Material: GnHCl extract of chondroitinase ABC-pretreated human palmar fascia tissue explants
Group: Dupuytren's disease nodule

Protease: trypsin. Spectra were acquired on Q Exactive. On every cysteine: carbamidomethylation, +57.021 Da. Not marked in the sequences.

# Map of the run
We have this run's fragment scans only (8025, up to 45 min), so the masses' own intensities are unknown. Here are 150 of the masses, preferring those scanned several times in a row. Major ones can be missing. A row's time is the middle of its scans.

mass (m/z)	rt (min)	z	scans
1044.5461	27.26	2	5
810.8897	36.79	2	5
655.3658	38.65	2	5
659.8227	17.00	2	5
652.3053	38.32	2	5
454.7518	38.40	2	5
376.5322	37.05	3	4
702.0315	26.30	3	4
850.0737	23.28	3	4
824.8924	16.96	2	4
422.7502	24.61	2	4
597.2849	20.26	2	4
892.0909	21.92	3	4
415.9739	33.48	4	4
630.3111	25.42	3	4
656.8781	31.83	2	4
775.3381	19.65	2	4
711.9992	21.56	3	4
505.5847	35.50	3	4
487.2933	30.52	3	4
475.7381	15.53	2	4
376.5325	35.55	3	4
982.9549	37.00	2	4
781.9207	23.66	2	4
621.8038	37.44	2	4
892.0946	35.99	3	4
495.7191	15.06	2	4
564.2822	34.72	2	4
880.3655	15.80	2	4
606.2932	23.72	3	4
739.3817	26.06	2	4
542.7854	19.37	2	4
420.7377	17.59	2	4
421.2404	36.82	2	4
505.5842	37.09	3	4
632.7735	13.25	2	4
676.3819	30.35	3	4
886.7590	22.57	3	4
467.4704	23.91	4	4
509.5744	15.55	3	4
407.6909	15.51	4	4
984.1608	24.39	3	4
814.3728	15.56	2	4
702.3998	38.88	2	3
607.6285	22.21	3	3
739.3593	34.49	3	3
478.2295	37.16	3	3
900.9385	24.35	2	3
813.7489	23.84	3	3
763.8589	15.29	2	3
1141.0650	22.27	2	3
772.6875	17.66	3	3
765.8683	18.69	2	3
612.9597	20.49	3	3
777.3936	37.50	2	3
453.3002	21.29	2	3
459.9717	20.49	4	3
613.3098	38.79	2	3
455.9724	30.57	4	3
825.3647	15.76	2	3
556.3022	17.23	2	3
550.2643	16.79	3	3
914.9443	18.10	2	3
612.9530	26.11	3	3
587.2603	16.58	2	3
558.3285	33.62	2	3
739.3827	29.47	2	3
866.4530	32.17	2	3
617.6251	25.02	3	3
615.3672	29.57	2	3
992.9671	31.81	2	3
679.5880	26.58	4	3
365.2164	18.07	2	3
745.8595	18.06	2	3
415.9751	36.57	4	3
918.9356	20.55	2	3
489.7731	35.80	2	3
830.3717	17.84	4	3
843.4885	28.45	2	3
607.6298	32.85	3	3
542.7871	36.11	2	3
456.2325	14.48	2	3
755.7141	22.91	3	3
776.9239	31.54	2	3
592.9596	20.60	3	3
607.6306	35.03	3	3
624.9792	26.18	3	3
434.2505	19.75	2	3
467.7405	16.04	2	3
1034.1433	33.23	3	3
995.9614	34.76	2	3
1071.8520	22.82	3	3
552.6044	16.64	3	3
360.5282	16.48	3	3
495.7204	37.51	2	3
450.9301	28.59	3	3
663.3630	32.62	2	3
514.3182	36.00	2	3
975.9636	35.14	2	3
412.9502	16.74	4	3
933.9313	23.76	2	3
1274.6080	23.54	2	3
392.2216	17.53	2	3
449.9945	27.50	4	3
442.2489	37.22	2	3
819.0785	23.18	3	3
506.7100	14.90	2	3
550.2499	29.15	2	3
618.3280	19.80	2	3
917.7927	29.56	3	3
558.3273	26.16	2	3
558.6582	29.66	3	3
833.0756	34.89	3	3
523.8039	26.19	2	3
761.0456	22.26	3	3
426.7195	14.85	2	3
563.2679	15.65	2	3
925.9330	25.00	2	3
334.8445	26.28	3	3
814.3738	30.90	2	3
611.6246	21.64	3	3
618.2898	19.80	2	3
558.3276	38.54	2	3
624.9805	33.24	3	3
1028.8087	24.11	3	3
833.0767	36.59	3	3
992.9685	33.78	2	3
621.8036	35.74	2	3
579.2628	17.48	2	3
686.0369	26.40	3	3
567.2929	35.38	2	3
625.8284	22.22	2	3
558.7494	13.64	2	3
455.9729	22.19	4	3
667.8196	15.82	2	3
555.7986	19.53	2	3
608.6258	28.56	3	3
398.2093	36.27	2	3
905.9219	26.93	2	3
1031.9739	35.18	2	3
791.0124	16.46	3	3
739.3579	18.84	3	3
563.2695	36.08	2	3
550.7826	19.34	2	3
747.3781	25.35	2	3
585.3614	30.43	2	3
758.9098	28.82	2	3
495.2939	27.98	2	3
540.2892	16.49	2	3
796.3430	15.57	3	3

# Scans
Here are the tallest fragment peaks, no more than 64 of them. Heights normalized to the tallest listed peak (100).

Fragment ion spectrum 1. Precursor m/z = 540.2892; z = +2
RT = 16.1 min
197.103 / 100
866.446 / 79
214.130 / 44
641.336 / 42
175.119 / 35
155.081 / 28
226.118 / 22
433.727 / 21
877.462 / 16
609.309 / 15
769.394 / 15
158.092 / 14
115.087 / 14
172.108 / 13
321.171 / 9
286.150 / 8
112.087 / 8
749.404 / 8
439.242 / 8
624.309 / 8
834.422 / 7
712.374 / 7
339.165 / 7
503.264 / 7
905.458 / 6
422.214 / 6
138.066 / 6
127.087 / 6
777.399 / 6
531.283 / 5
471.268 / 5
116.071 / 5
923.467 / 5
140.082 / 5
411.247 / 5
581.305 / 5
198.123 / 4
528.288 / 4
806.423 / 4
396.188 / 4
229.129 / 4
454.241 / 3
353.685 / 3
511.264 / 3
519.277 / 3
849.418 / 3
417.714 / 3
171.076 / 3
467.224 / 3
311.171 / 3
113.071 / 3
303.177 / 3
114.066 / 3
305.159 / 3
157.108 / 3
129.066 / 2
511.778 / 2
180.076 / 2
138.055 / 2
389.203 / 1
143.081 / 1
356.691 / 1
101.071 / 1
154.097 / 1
Marked peaks: {"175.119": "y(1) +R", "866.446": "y(9)", "433.727": "y(9)++", "923.467": "y(10) +G", "214.130": "b(2) +RG", "905.458": "b(10)", "157.108": "y(1)-H2O", "158.092": "y(1)-NH3", "849.418": "y(9)-NH3", "197.103": "b(2)-NH3", "877.462": "a(10)", "531.283": "precursor-H2O++", "127.087": "int. PG-CO", "155.081": "int. PG", "112.087": "imm(R-NH3)"}
Proposed peptides: {"RGSPAPANPGR": "30%", "RATERFSGR": "5%"}
More than one sequence is compatible with the scan.
Source protein: Ribosomal protein S6 kinase alpha-4 (RPS6KA4, O75676), if the peptide is right

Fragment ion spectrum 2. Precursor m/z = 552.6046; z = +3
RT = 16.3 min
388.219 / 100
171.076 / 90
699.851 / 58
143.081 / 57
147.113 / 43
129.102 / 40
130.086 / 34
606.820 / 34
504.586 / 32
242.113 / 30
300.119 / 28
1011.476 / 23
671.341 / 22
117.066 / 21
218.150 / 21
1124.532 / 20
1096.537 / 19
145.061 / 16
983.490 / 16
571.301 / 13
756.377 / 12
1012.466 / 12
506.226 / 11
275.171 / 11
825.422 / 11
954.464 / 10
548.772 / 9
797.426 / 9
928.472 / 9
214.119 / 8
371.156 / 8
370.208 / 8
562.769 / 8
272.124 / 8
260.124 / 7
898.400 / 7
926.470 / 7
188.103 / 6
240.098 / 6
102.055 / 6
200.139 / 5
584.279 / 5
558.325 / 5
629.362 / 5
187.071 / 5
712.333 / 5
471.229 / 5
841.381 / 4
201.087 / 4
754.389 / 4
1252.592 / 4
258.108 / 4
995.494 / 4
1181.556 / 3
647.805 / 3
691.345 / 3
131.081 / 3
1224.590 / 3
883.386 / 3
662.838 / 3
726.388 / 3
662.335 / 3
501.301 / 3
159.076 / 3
Marked peaks: {"147.113": "y(1) +K", "218.150": "y(2) +A", "275.171": "y(3) +G", "388.219": "y(4) +P[Oxidation]", "501.301": "y(5) +L", "558.325": "y(6) +G", "629.362": "y(7) +A", "928.472": "y(10) +P[Oxidation]GE", "571.301": "y(12)++ +GR", "606.820": "y(13)++ +A", "671.341": "y(14)++ +E", "699.851": "y(15)++ +G", "756.377": "y(16)++ +P[Oxidation]", "504.586": "y(16)+++", "145.061": "b(2) +GS", "258.108": "b(3) +P[Oxidation]", "841.381": "b(9)", "898.400": "b(10) +G", "129.102": "y(1)-H2O", "130.086": "y(1)-NH3", "200.139": "y(2)-H2O", "370.208": "y(4)-H2O", "662.335": "y(14)-H2O++", "691.345": "y(15)-NH3++", "240.098": "b(3)-H2O", "117.066": "a(2)", "143.081": "int. P[Oxidation]G-CO", "159.076": "int. GE-CO", "171.076": "int. P[Oxidation]G", "187.071": "int. GE", "201.087": "int. SP[Oxidation]", "242.113": "int. P[Oxidation]GA", "300.119": "int. P[Oxidation]GE", "371.156": "int. P[Oxidation]GEA", "584.279": "int. P[Oxidation]GEAGR", "102.055": "imm(E)", "662.838": "y(14)-H2O++ M+1"}
Proposed peptides: {"GSP[Oxidation]GEAGRP[Oxidation]GEAGLP[Oxidation]GAK": "90%"}
Source protein: Collagen alpha-1(I) chain (COL1A1, P02452)

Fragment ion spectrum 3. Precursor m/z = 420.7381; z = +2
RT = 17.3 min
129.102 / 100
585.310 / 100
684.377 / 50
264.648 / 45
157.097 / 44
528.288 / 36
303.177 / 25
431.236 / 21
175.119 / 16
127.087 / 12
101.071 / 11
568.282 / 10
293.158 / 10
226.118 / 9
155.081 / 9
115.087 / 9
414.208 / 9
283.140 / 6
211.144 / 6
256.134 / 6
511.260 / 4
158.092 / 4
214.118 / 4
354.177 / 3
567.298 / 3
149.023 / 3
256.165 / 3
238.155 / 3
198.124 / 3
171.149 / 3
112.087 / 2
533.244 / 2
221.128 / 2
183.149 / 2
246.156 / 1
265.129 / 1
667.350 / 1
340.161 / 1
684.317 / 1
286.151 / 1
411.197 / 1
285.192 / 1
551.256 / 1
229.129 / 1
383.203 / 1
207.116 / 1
Marked peaks: {"175.119": "y(1) +R", "246.156": "y(2) +A", "303.177": "y(3) +G", "431.236": "y(4) +Q", "528.288": "y(5) +P", "264.648": "y(5)++", "585.310": "y(6) +G", "293.158": "y(6)++", "684.377": "y(7) +V", "157.097": "b(2) +GV", "256.165": "b(3) +V", "158.092": "y(1)-NH3", "229.129": "y(2)-NH3", "286.151": "y(3)-NH3", "414.208": "y(4)-NH3", "511.260": "y(5)-NH3", "256.134": "y(5)-NH3++", "568.282": "y(6)-NH3", "667.350": "y(7)-NH3", "238.155": "b(3)-H2O", "129.102": "a(2)", "127.087": "int. GP-CO", "155.081": "int. GP", "198.124": "int. PQ-CO", "226.118": "int. PQ", "283.140": "int. GPQ", "340.161": "int. GPQG", "354.177": "int. PQGA", "101.071": "imm(Q)", "112.087": "imm(R-NH3)"}
Proposed peptides: {"GVVGPQGAR": "99%"}
Source protein: Collagen alpha-2(I) chain (COL1A2, P08123)

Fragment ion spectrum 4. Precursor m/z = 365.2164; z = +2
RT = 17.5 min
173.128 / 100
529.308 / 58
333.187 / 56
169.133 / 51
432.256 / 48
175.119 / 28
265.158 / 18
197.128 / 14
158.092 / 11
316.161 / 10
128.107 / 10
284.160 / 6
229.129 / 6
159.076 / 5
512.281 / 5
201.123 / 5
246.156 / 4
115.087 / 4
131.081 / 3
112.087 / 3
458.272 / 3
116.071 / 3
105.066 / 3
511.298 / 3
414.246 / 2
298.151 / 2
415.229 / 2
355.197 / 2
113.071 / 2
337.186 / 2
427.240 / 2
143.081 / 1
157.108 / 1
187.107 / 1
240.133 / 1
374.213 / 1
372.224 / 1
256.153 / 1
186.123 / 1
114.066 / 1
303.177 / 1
Marked peaks: {"175.119": "y(1) +R", "246.156": "y(2) +A", "333.187": "y(3) +S", "432.256": "y(4) +V", "529.308": "y(5) +P", "265.158": "y(5)++", "201.123": "b(2) +SI", "157.108": "y(1)-H2O", "158.092": "y(1)-NH3", "229.129": "y(2)-NH3", "316.161": "y(3)-NH3", "414.246": "y(4)-H2O", "415.229": "y(4)-NH3", "511.298": "y(5)-H2O", "512.281": "y(5)-NH3", "256.153": "y(5)-H2O++", "173.128": "a(2)", "131.081": "int. SA-CO", "159.076": "int. SA", "169.133": "int. PV-CO", "187.107": "int. VS", "197.128": "int. PV", "284.160": "int. PVS", "355.197": "int. PVSA", "112.087": "imm(R-NH3)"}
Proposed peptides: {"SIPVSAR": "99%"}
Source protein: Tenascin (TNC, P24821)

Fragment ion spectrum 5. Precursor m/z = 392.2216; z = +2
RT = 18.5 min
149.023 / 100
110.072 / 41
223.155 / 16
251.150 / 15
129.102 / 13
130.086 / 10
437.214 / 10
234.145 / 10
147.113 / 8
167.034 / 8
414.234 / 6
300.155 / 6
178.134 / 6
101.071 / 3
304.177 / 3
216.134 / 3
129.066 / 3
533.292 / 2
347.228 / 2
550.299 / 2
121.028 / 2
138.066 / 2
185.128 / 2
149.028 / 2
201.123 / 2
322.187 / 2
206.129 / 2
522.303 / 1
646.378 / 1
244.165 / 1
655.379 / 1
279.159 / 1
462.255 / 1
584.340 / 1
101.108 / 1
Marked peaks: {"147.113": "y(1) +K", "234.145": "y(2) +S", "347.228": "y(3) +L", "462.255": "y(4) +D", "533.292": "y(5) +A", "646.378": "y(6) +L", "251.150": "b(2) +HL", "322.187": "b(3) +A", "437.214": "b(4) +D", "550.299": "b(5) +L", "129.102": "y(1)-H2O", "130.086": "y(1)-NH3", "216.134": "y(2)-H2O", "304.177": "b(3)-H2O", "223.155": "a(2)", "522.303": "a(5)", "185.128": "int. LA", "201.123": "int. LS", "300.155": "int. LAD", "101.108": "imm(K)", "110.072": "imm(H)"}
Proposed peptides: {"HLADLSK": "99%"}
Source protein: Enolase 1 (ENO1, P00924, Saccharomyces cerevisiae), a common contaminant

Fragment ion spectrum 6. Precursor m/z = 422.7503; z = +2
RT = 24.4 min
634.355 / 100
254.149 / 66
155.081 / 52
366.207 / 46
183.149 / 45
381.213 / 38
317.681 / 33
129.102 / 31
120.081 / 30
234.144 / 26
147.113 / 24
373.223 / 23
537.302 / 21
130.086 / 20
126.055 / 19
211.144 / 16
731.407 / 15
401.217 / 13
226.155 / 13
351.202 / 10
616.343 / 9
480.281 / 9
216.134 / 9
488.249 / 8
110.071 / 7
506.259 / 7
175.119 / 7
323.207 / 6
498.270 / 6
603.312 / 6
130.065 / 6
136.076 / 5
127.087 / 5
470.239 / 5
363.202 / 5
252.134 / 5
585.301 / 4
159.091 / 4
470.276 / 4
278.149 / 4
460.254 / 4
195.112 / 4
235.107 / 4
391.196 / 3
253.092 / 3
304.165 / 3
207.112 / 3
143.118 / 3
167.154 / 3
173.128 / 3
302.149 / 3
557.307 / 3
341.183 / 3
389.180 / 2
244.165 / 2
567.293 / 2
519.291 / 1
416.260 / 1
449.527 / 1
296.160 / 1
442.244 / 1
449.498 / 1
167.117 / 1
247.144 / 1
Marked peaks: {"147.113": "y(1) +K", "234.144": "y(2) +S", "381.213": "y(3) +F", "480.281": "y(4) +V", "537.302": "y(5) +G", "634.355": "y(6) +P", "317.681": "y(6)++", "731.407": "y(7) +P", "366.207": "y(7)++", "211.144": "b(2) +IP", "129.102": "y(1)-H2O", "130.086": "y(1)-NH3", "216.134": "y(2)-H2O", "363.202": "y(3)-H2O", "519.291": "y(5)-H2O", "616.343": "y(6)-H2O", "183.149": "a(2)", "127.087": "int. PG-CO", "155.081": "int. PG", "167.117": "int. PP-CO", "195.112": "int. PP", "207.112": "int. FS-CO", "235.107": "int. FS", "247.144": "int. VF", "252.134": "int. PPG", "254.149": "int. PGV", "304.165": "int. GVF", "351.202": "int. PPGV", "391.196": "int. GVFS", "401.217": "int. PGVF", "488.249": "int. PGVFS", "498.270": "int. PPGVF", "585.301": "int. PPGVFS", "120.081": "imm(F)"}
Proposed peptides: {"IPPGVFSK": "99%"}
Source protein: Prolargin (PRELP, P51888)

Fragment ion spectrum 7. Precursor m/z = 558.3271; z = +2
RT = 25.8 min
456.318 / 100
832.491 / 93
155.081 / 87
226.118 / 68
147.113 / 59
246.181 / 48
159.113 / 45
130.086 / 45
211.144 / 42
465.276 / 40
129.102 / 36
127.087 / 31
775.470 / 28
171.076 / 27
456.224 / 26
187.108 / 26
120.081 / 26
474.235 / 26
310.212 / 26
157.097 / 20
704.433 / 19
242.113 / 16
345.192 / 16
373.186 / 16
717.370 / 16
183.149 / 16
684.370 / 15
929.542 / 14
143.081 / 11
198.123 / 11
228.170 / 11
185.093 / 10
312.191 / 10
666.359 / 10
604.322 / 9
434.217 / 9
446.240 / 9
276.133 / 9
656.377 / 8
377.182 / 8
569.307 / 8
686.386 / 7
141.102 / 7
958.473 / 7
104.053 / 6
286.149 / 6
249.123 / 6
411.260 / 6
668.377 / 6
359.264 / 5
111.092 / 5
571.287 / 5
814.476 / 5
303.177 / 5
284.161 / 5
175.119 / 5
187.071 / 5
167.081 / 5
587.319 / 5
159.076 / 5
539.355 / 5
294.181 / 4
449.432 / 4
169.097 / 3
Marked peaks: {"147.113": "y(1) +K", "246.181": "y(2) +V", "359.264": "y(3) +L", "456.318": "y(4) +P", "704.433": "y(6) +FT", "775.470": "y(7) +A", "832.491": "y(8) +G", "929.542": "y(9) +P", "465.276": "y(9)++", "187.108": "b(2) +VS", "284.161": "b(3) +P", "129.102": "y(1)-H2O", "130.086": "y(1)-NH3", "228.170": "y(2)-H2O", "539.355": "y(5)-H2O", "814.476": "y(8)-H2O", "169.097": "b(2)-H2O", "159.113": "a(2)", "127.087": "int. PG-CO", "155.081": "int. PG", "157.097": "int. SP-CO", "167.081": "int. SP-H2O", "183.149": "int. PL-CO", "185.093": "int. SP", "211.144": "int. PL", "226.118": "int. PGA", "242.113": "int. SPG", "249.123": "int. FT", "276.133": "int. GAF", "294.181": "int. TPL-H2O", "310.212": "int. PLV", "312.191": "int. TPL", "373.186": "int. PGAF", "377.182": "int. GAFT", "411.260": "int. TPLV", "474.235": "int. PGAFT", "571.287": "int. PGAFTP", "120.081": "imm(F)"}
Proposed peptides: {"VSPGAFTPLVK": "99%"}
Source protein: Decorin (DCN, P07585)

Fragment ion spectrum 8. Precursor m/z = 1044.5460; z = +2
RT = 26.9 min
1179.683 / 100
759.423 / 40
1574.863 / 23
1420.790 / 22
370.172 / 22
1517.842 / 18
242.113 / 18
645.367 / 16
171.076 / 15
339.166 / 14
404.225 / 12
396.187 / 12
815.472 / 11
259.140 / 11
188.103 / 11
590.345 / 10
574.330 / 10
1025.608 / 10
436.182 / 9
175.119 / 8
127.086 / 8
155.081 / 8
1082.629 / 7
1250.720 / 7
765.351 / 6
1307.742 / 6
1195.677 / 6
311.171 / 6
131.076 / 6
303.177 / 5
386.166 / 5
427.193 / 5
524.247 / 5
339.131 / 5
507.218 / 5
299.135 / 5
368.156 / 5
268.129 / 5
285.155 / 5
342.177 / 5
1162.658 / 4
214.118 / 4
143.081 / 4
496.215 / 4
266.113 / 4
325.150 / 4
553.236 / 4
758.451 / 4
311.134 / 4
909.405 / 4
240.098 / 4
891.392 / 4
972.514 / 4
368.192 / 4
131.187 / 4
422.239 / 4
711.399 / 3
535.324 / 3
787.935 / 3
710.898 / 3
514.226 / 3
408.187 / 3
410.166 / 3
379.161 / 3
Marked peaks: {"175.119": "y(1) +R", "303.177": "y(3) +GA", "404.225": "y(4) +T", "574.330": "y(6) +GI", "645.367": "y(7) +A", "758.451": "y(8) +I", "815.472": "y(9) +G", "1025.608": "y(11) +PL", "1082.629": "y(12) +G", "1179.683": "y(13) +P", "590.345": "y(13)++", "1250.720": "y(14) +A", "1307.742": "y(15) +G", "1420.790": "y(16) +P[Oxidation]", "710.898": "y(16)++", "1517.842": "y(17) +P", "759.423": "y(17)++", "1574.863": "y(18) +G", "787.935": "y(18)++", "972.514": "y(22)++", "386.166": "b(5)", "514.226": "b(6) +Q", "909.405": "b(11)", "1162.658": "y(13)-NH3", "240.098": "b(3)-H2O", "368.156": "b(5)-H2O", "496.215": "b(6)-H2O", "553.236": "b(7)-H2O", "891.392": "b(11)-H2O", "127.086": "int. GP-CO", "143.081": "int. P[Oxidation]G-CO", "155.081": "int. GP", "171.076": "int. P[Oxidation]G", "242.113": "int. P[Oxidation]GA", "268.129": "int. GPP[Oxidation]", "325.150": "int. GPP[Oxidation]G", "339.166": "int. PP[Oxidation]GA", "370.172": "int. P[Oxidation]GAQ", "396.187": "int. QGPP[Oxidation]", "422.239": "int. PGPLG", "427.193": "int. P[Oxidation]GAQG", "524.247": "int. P[Oxidation]GAQGP", "535.324": "int. PGPLGI", "711.399": "y(16)++ M+1"}
Proposed peptides: {"GSP[Oxidation]GAQGPP[Oxidation]GAPGPLGIAGITGAR": "65%"}
Source protein: Collagen alpha-1(III) chain (COL3A1, P02461), if the peptide is right

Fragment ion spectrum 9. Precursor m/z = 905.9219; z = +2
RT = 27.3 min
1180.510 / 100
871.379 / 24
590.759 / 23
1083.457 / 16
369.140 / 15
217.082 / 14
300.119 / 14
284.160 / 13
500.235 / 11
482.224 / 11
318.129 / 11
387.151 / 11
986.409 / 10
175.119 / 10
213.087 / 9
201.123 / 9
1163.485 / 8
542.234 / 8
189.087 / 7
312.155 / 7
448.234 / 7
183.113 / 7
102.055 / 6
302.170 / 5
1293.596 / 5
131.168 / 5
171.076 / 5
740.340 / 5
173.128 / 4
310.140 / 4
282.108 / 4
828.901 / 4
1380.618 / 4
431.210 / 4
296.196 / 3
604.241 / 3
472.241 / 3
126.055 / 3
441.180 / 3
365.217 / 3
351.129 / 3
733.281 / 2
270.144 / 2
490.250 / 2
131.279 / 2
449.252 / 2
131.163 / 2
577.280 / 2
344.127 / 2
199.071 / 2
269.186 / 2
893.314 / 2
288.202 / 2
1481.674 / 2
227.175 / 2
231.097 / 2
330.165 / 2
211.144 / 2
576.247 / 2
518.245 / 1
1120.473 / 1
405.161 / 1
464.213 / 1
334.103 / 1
Marked peaks: {"175.119": "y(1) +R", "288.202": "y(2) +L", "448.234": "y(3) +C", "577.280": "y(4) +E", "740.340": "y(5) +Y", "871.379": "y(6) +M", "986.409": "y(7) +D", "1083.457": "y(8) +P", "542.234": "y(8)++", "1180.510": "y(9) +P", "590.759": "y(9)++", "1293.596": "y(10) +L", "1380.618": "y(11) +S", "1481.674": "y(12) +T", "201.123": "b(2) +IS", "330.165": "b(3) +E", "431.210": "b(4) +T", "518.245": "b(5) +S", "1163.485": "y(9)-NH3", "183.113": "b(2)-H2O", "312.155": "b(3)-H2O", "500.235": "b(5)-H2O", "173.128": "a(2)", "302.170": "a(3)", "490.250": "a(5)", "171.076": "int. TS-H2O", "189.087": "int. TS", "199.071": "int. SE-H2O", "211.144": "int. LP", "213.087": "int. PD", "217.082": "int. SE", "231.097": "int. ET", "300.119": "int. SET-H2O", "310.140": "int. PPD", "318.129": "int. SET", "344.127": "int. PDM", "405.161": "int. SETS", "441.180": "int. PPDM", "604.241": "int. PPDMY", "733.281": "int. PPDMYE", "102.055": "imm(E)"}
Proposed peptides: {"ISETSLPPDMYECLR": "99%"}
Source protein: Lumican (LUM, P51884)

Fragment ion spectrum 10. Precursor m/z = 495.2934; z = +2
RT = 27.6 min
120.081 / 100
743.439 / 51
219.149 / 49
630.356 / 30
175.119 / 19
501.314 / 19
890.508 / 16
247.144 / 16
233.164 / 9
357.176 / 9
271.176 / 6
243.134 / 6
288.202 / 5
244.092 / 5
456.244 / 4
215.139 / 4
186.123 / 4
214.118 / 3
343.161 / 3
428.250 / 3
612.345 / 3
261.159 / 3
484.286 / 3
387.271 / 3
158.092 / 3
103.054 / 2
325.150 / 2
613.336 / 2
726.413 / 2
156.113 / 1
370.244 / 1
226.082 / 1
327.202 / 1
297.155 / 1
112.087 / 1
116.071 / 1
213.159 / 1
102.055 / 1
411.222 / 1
Marked peaks: {"175.119": "y(1) +R", "288.202": "y(2) +I", "387.271": "y(3) +V", "501.314": "y(4) +N", "630.356": "y(5) +E", "743.439": "y(6) +L", "890.508": "y(7) +F", "247.144": "b(2) +VF", "158.092": "y(1)-NH3", "271.176": "y(2)-NH3", "370.244": "y(3)-NH3", "484.286": "y(4)-NH3", "612.345": "y(5)-H2O", "726.413": "y(6)-NH3", "219.149": "a(2)", "186.123": "int. NV-CO", "213.159": "int. VI", "214.118": "int. NV", "215.139": "int. LE-CO", "226.082": "int. EN-H2O", "233.164": "int. FL-CO", "243.134": "int. LE", "244.092": "int. EN", "261.159": "int. FL", "325.150": "int. ENV-H2O", "327.202": "int. NVI", "343.161": "int. ENV", "357.176": "int. LEN", "456.244": "int. LENV", "102.055": "imm(E)", "112.087": "imm(R-NH3)", "120.081": "imm(F)"}
Proposed peptides: {"VFLENVIR": "99%"}
Source protein: Histone H4 (H4C1, P62805)

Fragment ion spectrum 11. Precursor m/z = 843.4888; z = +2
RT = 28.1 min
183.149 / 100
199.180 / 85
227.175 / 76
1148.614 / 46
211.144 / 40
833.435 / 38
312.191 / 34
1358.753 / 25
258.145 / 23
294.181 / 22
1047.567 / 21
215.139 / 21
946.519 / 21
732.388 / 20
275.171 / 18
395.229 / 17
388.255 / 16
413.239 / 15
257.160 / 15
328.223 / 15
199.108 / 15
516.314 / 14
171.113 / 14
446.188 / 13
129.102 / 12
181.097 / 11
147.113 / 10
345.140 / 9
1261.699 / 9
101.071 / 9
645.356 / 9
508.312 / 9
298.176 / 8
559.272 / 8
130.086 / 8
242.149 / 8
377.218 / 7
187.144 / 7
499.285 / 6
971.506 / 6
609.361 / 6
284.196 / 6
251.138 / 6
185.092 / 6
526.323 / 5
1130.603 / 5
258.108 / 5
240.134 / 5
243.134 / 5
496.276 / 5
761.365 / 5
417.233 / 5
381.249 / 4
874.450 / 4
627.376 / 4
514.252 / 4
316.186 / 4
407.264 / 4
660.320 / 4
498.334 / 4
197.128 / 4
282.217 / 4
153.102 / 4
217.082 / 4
Marked peaks: {"147.113": "y(1) +K", "275.171": "y(2) +Q", "388.255": "y(3) +I", "516.314": "y(4) +Q", "645.356": "y(5) +E", "732.388": "y(6) +S", "833.435": "y(7) +T", "946.519": "y(8) +L", "1047.567": "y(9) +T", "1148.614": "y(10) +T", "1261.699": "y(11) +I", "1358.753": "y(12) +P", "227.175": "b(2) +LL", "328.223": "b(3) +T", "129.102": "y(1)-H2O", "130.086": "y(1)-NH3", "257.160": "y(2)-H2O", "258.145": "y(2)-NH3", "499.285": "y(4)-NH3", "1130.603": "y(10)-H2O", "407.264": "b(4)-H2O", "199.180": "a(2)", "171.113": "int. TP-CO", "181.097": "int. TP-H2O", "183.149": "int. PI-CO", "187.144": "int. LT-CO", "197.128": "int. LT-H2O", "199.108": "int. TP", "211.144": "int. PI", "215.139": "int. LT", "217.082": "int. SE", "242.149": "int. QI", "258.108": "int. EQ", "294.181": "int. LTP-H2O", "298.176": "int. ITT-H2O", "312.191": "int. LTP", "316.186": "int. ITT", "345.140": "int. SEQ", "413.239": "int. TPIT", "417.233": "int. TTLT", "446.188": "int. TSEQ", "526.323": "int. PITTL", "101.071": "imm(Q)"}
Proposed peptides: {"LLTPITTLTSEQIQK": "99%"}
Source protein: Collagen alpha-3(VI) chain (COL6A3, P12111)

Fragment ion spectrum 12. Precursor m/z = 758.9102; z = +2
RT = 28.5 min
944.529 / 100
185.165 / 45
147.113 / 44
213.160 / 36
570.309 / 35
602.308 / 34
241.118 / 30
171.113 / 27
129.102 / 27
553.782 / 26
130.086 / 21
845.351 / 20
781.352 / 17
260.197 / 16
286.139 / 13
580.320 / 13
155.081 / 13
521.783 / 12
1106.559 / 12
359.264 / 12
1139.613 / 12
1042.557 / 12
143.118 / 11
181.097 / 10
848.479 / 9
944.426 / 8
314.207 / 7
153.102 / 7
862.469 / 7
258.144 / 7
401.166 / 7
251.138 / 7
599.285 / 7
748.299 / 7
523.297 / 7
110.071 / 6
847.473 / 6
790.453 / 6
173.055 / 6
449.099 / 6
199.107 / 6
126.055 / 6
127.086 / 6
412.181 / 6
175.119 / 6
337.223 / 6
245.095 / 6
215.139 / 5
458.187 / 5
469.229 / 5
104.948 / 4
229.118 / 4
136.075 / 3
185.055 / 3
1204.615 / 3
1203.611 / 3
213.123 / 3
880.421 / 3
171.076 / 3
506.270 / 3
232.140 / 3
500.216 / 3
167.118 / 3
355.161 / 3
Marked peaks: {"147.113": "y(1) +K", "260.197": "y(2) +L", "359.264": "y(3) +V", "862.469": "y(8)", "1106.559": "y(10) +PM[Oxidation]", "553.782": "y(10)++", "1203.611": "y(11) +P", "602.308": "y(11)++", "213.160": "b(2) +VL", "314.207": "b(3) +T", "129.102": "y(1)-H2O", "130.086": "y(1)-NH3", "1042.557": "y(10)-CH4SO", "521.783": "y(10)-CH4SO++", "1139.613": "y(11)-CH4SO", "570.309": "y(11)-CH4SO++", "185.165": "a(2)", "258.144": "int. GTV", "500.216": "int. PPM[Oxidation]GT", "599.285": "int. PPM[Oxidation]GTV", "1204.615": "y(11) M+1"}
Proposed peptides: {"VLTPPM[Oxidation]GTVMDVLK": "98%"}
Source protein: Transforming growth factor-beta-induced protein ig-h3 (TGFBI, Q15582)

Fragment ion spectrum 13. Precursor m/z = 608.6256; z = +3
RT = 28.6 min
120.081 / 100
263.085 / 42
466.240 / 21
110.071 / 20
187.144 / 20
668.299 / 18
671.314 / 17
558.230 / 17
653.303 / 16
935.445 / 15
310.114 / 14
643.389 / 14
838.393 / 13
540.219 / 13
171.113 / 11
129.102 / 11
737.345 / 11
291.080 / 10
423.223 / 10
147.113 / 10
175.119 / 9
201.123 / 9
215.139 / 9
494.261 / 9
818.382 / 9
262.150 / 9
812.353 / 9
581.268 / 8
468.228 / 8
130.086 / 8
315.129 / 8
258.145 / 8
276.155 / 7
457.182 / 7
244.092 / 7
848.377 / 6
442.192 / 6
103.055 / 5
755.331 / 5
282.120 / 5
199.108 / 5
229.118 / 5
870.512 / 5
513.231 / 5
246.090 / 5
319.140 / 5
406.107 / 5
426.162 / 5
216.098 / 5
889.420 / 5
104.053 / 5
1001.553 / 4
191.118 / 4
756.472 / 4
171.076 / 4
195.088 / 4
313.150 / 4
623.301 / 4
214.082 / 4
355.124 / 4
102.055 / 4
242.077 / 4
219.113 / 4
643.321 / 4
Marked peaks: {"147.113": "y(1) +K", "276.155": "y(2) +E", "423.223": "y(3) +F", "494.261": "y(4) +A", "623.301": "y(5) +E", "737.345": "y(6) +N", "838.393": "y(7) +T", "935.445": "y(8) +P", "468.228": "y(8)++", "310.114": "b(3) +DGH", "457.182": "b(4) +F", "558.230": "b(5) +T", "671.314": "b(6) +L", "818.382": "b(7) +F", "889.420": "b(8) +A", "129.102": "y(1)-H2O", "130.086": "y(1)-NH3", "258.145": "y(2)-H2O", "540.219": "b(5)-H2O", "653.303": "b(6)-H2O", "282.120": "a(3)", "643.321": "a(6)", "171.113": "int. PT-CO", "191.118": "int. FA-CO", "195.088": "int. GH", "199.108": "int. PT", "216.098": "int. TN", "219.113": "int. FA", "244.092": "int. NE", "313.150": "int. PTN", "315.129": "int. NEA", "442.192": "int. PTNE", "513.231": "int. PTNEA", "102.055": "imm(E)", "110.071": "imm(H)", "120.081": "imm(F)"}
Proposed peptides: {"DGHFTLFAPTNEAFEK": "99%"}
Source protein: Periostin (POSTN, Q15063)
Probable second peptide in the scan: TLMNLGGLAVAR, charge 2, m/z 608.35; its peaks: y(1) 175.119, b(2) 215.139, y(7) 643.389, y(8) 756.472, y(9) 870.512, y(10) 1001.553

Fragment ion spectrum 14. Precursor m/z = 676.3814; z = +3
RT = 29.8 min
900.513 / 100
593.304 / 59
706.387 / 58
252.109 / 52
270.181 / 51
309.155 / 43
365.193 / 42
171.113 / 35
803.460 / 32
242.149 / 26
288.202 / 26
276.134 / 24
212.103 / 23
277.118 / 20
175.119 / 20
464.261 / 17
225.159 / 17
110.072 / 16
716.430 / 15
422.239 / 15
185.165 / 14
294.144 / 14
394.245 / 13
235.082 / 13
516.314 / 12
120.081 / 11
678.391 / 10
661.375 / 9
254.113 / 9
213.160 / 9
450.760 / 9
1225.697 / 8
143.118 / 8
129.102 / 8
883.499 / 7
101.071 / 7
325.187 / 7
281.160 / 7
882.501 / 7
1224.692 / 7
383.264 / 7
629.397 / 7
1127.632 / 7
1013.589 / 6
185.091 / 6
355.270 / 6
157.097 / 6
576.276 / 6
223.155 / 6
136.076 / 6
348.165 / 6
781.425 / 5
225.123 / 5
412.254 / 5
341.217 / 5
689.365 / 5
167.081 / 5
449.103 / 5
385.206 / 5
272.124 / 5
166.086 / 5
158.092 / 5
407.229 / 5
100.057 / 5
Marked peaks: {"175.119": "y(1) +R", "288.202": "y(2) +L", "516.314": "y(4) +VE", "629.397": "y(5) +L", "716.430": "y(6) +S", "803.460": "y(7) +S", "900.513": "y(8) +P", "450.760": "y(8)++", "1013.589": "y(9) +L", "661.375": "y(12)++ +PPN", "252.109": "b(2) +NH", "365.193": "b(3) +L", "464.261": "b(4) +V", "593.304": "b(5) +E", "706.387": "b(6) +I", "158.092": "y(1)-NH3", "882.501": "y(8)-H2O", "235.082": "b(2)-NH3", "348.165": "b(3)-NH3", "576.276": "b(5)-NH3", "689.365": "b(6)-NH3", "678.391": "a(6)", "157.097": "int. PS-CO", "167.081": "int. PS-H2O", "185.091": "int. PS", "185.165": "int. LV-CO", "212.103": "int. PN", "213.160": "int. LV", "254.113": "int. PSS-H2O", "272.124": "int. PSS", "309.155": "int. PPN", "325.187": "int. PNL", "385.206": "int. LPSS", "422.239": "int. IPPN", "110.072": "imm(H)", "883.499": "y(8)-H2O M+1"}
Proposed peptides: {"NHLVEIPPNLPSSLVELR": "99%"}
Source protein: Biglycan (BGN, P21810)

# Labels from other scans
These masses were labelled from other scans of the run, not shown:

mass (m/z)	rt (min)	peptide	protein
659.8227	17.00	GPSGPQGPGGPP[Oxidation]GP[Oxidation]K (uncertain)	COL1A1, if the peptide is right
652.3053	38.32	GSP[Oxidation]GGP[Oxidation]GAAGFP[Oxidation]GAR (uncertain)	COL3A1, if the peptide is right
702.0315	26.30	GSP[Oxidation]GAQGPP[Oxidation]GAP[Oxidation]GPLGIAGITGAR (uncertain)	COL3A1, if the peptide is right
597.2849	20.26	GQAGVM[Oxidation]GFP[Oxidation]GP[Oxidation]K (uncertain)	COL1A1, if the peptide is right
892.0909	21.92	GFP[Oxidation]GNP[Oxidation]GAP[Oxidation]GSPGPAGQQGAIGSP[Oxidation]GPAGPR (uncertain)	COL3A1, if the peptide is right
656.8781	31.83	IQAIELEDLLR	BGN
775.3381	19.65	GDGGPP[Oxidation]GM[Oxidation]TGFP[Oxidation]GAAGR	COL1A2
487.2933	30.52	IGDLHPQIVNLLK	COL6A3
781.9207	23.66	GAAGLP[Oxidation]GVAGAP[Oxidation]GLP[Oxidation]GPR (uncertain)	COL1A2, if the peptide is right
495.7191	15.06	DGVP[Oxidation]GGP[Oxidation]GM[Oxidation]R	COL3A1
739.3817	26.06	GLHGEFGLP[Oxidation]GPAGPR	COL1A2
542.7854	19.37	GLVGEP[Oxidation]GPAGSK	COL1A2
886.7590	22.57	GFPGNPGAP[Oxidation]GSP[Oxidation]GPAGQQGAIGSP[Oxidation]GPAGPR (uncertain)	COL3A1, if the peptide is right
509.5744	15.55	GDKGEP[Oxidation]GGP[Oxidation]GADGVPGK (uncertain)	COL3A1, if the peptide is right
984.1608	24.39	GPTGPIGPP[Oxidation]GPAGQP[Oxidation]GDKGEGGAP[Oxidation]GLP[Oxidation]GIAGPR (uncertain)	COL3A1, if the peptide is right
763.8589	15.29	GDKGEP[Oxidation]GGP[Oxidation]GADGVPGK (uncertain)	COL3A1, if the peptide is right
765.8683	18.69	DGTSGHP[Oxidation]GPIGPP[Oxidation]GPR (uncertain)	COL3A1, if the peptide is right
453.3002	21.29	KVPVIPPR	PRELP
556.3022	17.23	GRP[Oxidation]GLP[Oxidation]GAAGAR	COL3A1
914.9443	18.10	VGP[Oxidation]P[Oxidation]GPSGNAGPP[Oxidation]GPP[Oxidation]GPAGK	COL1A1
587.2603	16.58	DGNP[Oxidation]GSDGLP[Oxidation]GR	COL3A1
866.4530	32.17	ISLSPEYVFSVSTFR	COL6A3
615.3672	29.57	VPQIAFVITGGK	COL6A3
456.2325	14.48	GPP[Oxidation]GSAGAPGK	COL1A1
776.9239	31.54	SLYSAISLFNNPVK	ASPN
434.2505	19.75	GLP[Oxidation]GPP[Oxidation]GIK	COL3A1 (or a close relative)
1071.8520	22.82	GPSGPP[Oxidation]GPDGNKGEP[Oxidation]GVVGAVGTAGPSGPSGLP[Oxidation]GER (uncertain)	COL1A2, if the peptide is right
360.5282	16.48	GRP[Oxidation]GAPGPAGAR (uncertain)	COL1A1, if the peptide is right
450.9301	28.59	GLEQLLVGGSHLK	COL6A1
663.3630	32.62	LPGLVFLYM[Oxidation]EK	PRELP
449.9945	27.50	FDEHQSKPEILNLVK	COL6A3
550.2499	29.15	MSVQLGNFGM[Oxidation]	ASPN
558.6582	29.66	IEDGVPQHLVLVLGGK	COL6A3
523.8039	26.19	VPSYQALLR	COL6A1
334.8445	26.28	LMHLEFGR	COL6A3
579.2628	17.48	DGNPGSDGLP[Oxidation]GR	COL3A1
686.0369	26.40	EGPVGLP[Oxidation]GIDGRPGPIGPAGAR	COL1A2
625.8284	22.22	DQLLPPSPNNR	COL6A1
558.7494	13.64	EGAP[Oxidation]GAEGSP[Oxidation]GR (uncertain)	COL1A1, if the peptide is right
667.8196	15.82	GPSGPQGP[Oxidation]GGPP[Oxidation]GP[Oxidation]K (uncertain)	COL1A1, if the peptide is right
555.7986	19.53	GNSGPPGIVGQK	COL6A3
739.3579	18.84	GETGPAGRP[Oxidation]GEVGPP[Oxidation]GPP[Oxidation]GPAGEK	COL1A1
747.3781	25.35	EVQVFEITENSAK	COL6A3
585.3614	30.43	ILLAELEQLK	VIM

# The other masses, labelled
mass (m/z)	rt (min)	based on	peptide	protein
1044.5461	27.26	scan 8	GSP[Oxidation]GAQGPP[Oxidation]GAPGPLGIAGITGAR (uncertain)	COL3A1, if the peptide is right
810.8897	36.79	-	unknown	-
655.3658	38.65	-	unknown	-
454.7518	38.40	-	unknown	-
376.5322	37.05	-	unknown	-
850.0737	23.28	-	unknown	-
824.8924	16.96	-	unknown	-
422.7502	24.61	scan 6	IPPGVFSK	PRELP
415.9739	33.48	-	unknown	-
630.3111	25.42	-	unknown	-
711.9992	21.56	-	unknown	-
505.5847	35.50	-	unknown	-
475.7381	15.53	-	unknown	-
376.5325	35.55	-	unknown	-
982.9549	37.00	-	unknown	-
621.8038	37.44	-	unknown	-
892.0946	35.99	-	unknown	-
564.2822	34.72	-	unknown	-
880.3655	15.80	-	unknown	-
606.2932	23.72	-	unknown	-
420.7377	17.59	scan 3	GVVGPQGAR	COL1A2
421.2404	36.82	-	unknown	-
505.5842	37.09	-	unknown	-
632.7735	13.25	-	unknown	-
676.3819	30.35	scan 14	NHLVEIPPNLPSSLVELR	BGN
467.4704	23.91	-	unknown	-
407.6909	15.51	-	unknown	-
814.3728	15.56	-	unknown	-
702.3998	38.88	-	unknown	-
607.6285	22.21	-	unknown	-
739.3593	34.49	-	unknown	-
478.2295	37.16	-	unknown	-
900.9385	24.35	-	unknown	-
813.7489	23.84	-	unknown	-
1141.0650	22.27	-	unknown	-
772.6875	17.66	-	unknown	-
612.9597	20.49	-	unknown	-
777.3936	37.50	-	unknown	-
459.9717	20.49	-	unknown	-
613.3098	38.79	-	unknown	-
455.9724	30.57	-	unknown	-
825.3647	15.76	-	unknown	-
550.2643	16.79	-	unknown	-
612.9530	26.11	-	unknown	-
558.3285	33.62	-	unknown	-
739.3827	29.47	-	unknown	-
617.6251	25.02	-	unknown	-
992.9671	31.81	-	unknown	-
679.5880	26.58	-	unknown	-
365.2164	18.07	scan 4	SIPVSAR	TNC
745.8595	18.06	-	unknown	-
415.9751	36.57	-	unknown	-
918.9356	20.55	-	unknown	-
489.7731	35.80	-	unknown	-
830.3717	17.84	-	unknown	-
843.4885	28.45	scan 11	LLTPITTLTSEQIQK	COL6A3
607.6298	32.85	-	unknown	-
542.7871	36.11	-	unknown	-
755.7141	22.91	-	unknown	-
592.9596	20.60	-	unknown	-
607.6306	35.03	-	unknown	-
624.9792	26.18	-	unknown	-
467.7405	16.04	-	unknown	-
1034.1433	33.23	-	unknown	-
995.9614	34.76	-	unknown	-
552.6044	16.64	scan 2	GSP[Oxidation]GEAGRP[Oxidation]GEAGLP[Oxidation]GAK	COL1A1
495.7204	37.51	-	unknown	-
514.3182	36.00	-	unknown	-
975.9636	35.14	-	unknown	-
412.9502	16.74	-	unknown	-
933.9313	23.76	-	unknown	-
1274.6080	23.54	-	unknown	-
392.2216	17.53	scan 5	HLADLSK	ENO1 of Saccharomyces cerevisiae, a contaminant
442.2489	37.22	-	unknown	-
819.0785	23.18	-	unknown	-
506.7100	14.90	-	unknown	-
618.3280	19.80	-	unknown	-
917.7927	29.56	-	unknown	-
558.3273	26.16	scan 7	VSPGAFTPLVK	DCN
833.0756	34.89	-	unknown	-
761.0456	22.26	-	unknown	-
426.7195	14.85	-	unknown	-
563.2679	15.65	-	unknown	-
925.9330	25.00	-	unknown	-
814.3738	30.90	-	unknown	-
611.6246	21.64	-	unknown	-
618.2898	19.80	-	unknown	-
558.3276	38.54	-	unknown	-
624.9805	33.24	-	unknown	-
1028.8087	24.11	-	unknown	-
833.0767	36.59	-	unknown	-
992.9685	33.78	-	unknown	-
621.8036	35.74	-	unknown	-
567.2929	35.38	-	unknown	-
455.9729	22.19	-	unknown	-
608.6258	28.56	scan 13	DGHFTLFAPTNEAFEK	POSTN
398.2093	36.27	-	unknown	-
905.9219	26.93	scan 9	ISETSLPPDMYECLR	LUM
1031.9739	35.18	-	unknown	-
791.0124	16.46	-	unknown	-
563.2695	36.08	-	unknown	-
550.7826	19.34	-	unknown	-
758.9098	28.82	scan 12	VLTPPM[Oxidation]GTVMDVLK	TGFBI
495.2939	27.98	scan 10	VFLENVIR	H4C1
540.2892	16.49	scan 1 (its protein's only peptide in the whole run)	RGSPAPANPGR (only a guess)	RPS6KA4, if the peptide is right (rests on one peptide)
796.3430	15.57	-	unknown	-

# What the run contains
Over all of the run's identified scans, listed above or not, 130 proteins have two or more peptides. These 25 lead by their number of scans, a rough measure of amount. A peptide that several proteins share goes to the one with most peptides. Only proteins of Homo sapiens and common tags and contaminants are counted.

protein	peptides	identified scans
Collagen alpha-1(I) chain (COL1A1, P02452)	54	508
Collagen alpha-2(I) chain (COL1A2, P08123)	58	496
Collagen alpha-1(III) chain (COL3A1, P02461)	56	345
Collagen alpha-3(VI) chain (COL6A3, P12111)	118	190
Fibrillin-1 (FBN1, P35555)	54	67
Periostin (POSTN, Q15063)	36	63
Collagen alpha-1(XIV) chain (COL14A1, Q05707)	45	60
Collagen alpha-1(XII) chain (COL12A1, Q99715)	54	59
Collagen alpha-1(VI) chain (COL6A1, P12109)	30	59
Tenascin (TNC, P24821)	45	57
Prolargin (PRELP, P51888)	16	55
Actin, cytoplasmic 2 (ACTG1, P63261)	22	45
Collagen alpha-2(VI) chain (COL6A2, P12110)	23	40
Vimentin (VIM, P08670)	28	36
Transforming growth factor-beta-induced protein ig-h3 (TGFBI, Q15582)	21	35
Asporin (ASPN, Q9BXN1)	18	34
Lumican (LUM, P51884)	13	33
Biglycan (BGN, P21810)	14	32
Decorin (DCN, P07585)	17	29
Collagen alpha-2(V) chain (COL5A2, P05997)	17	22
Fibronectin (FN1, P02751)	19	21
Keratin, type II cytoskeletal 1 (KRT1, P04264), a common contaminant	20	20
Collagen alpha-1(V) chain (COL5A1, P20908)	14	20
Enolase 1 (ENO1, P00924, Saccharomyces cerevisiae), a common contaminant	14	20
Myosin-9 (MYH9, P35579)	15	19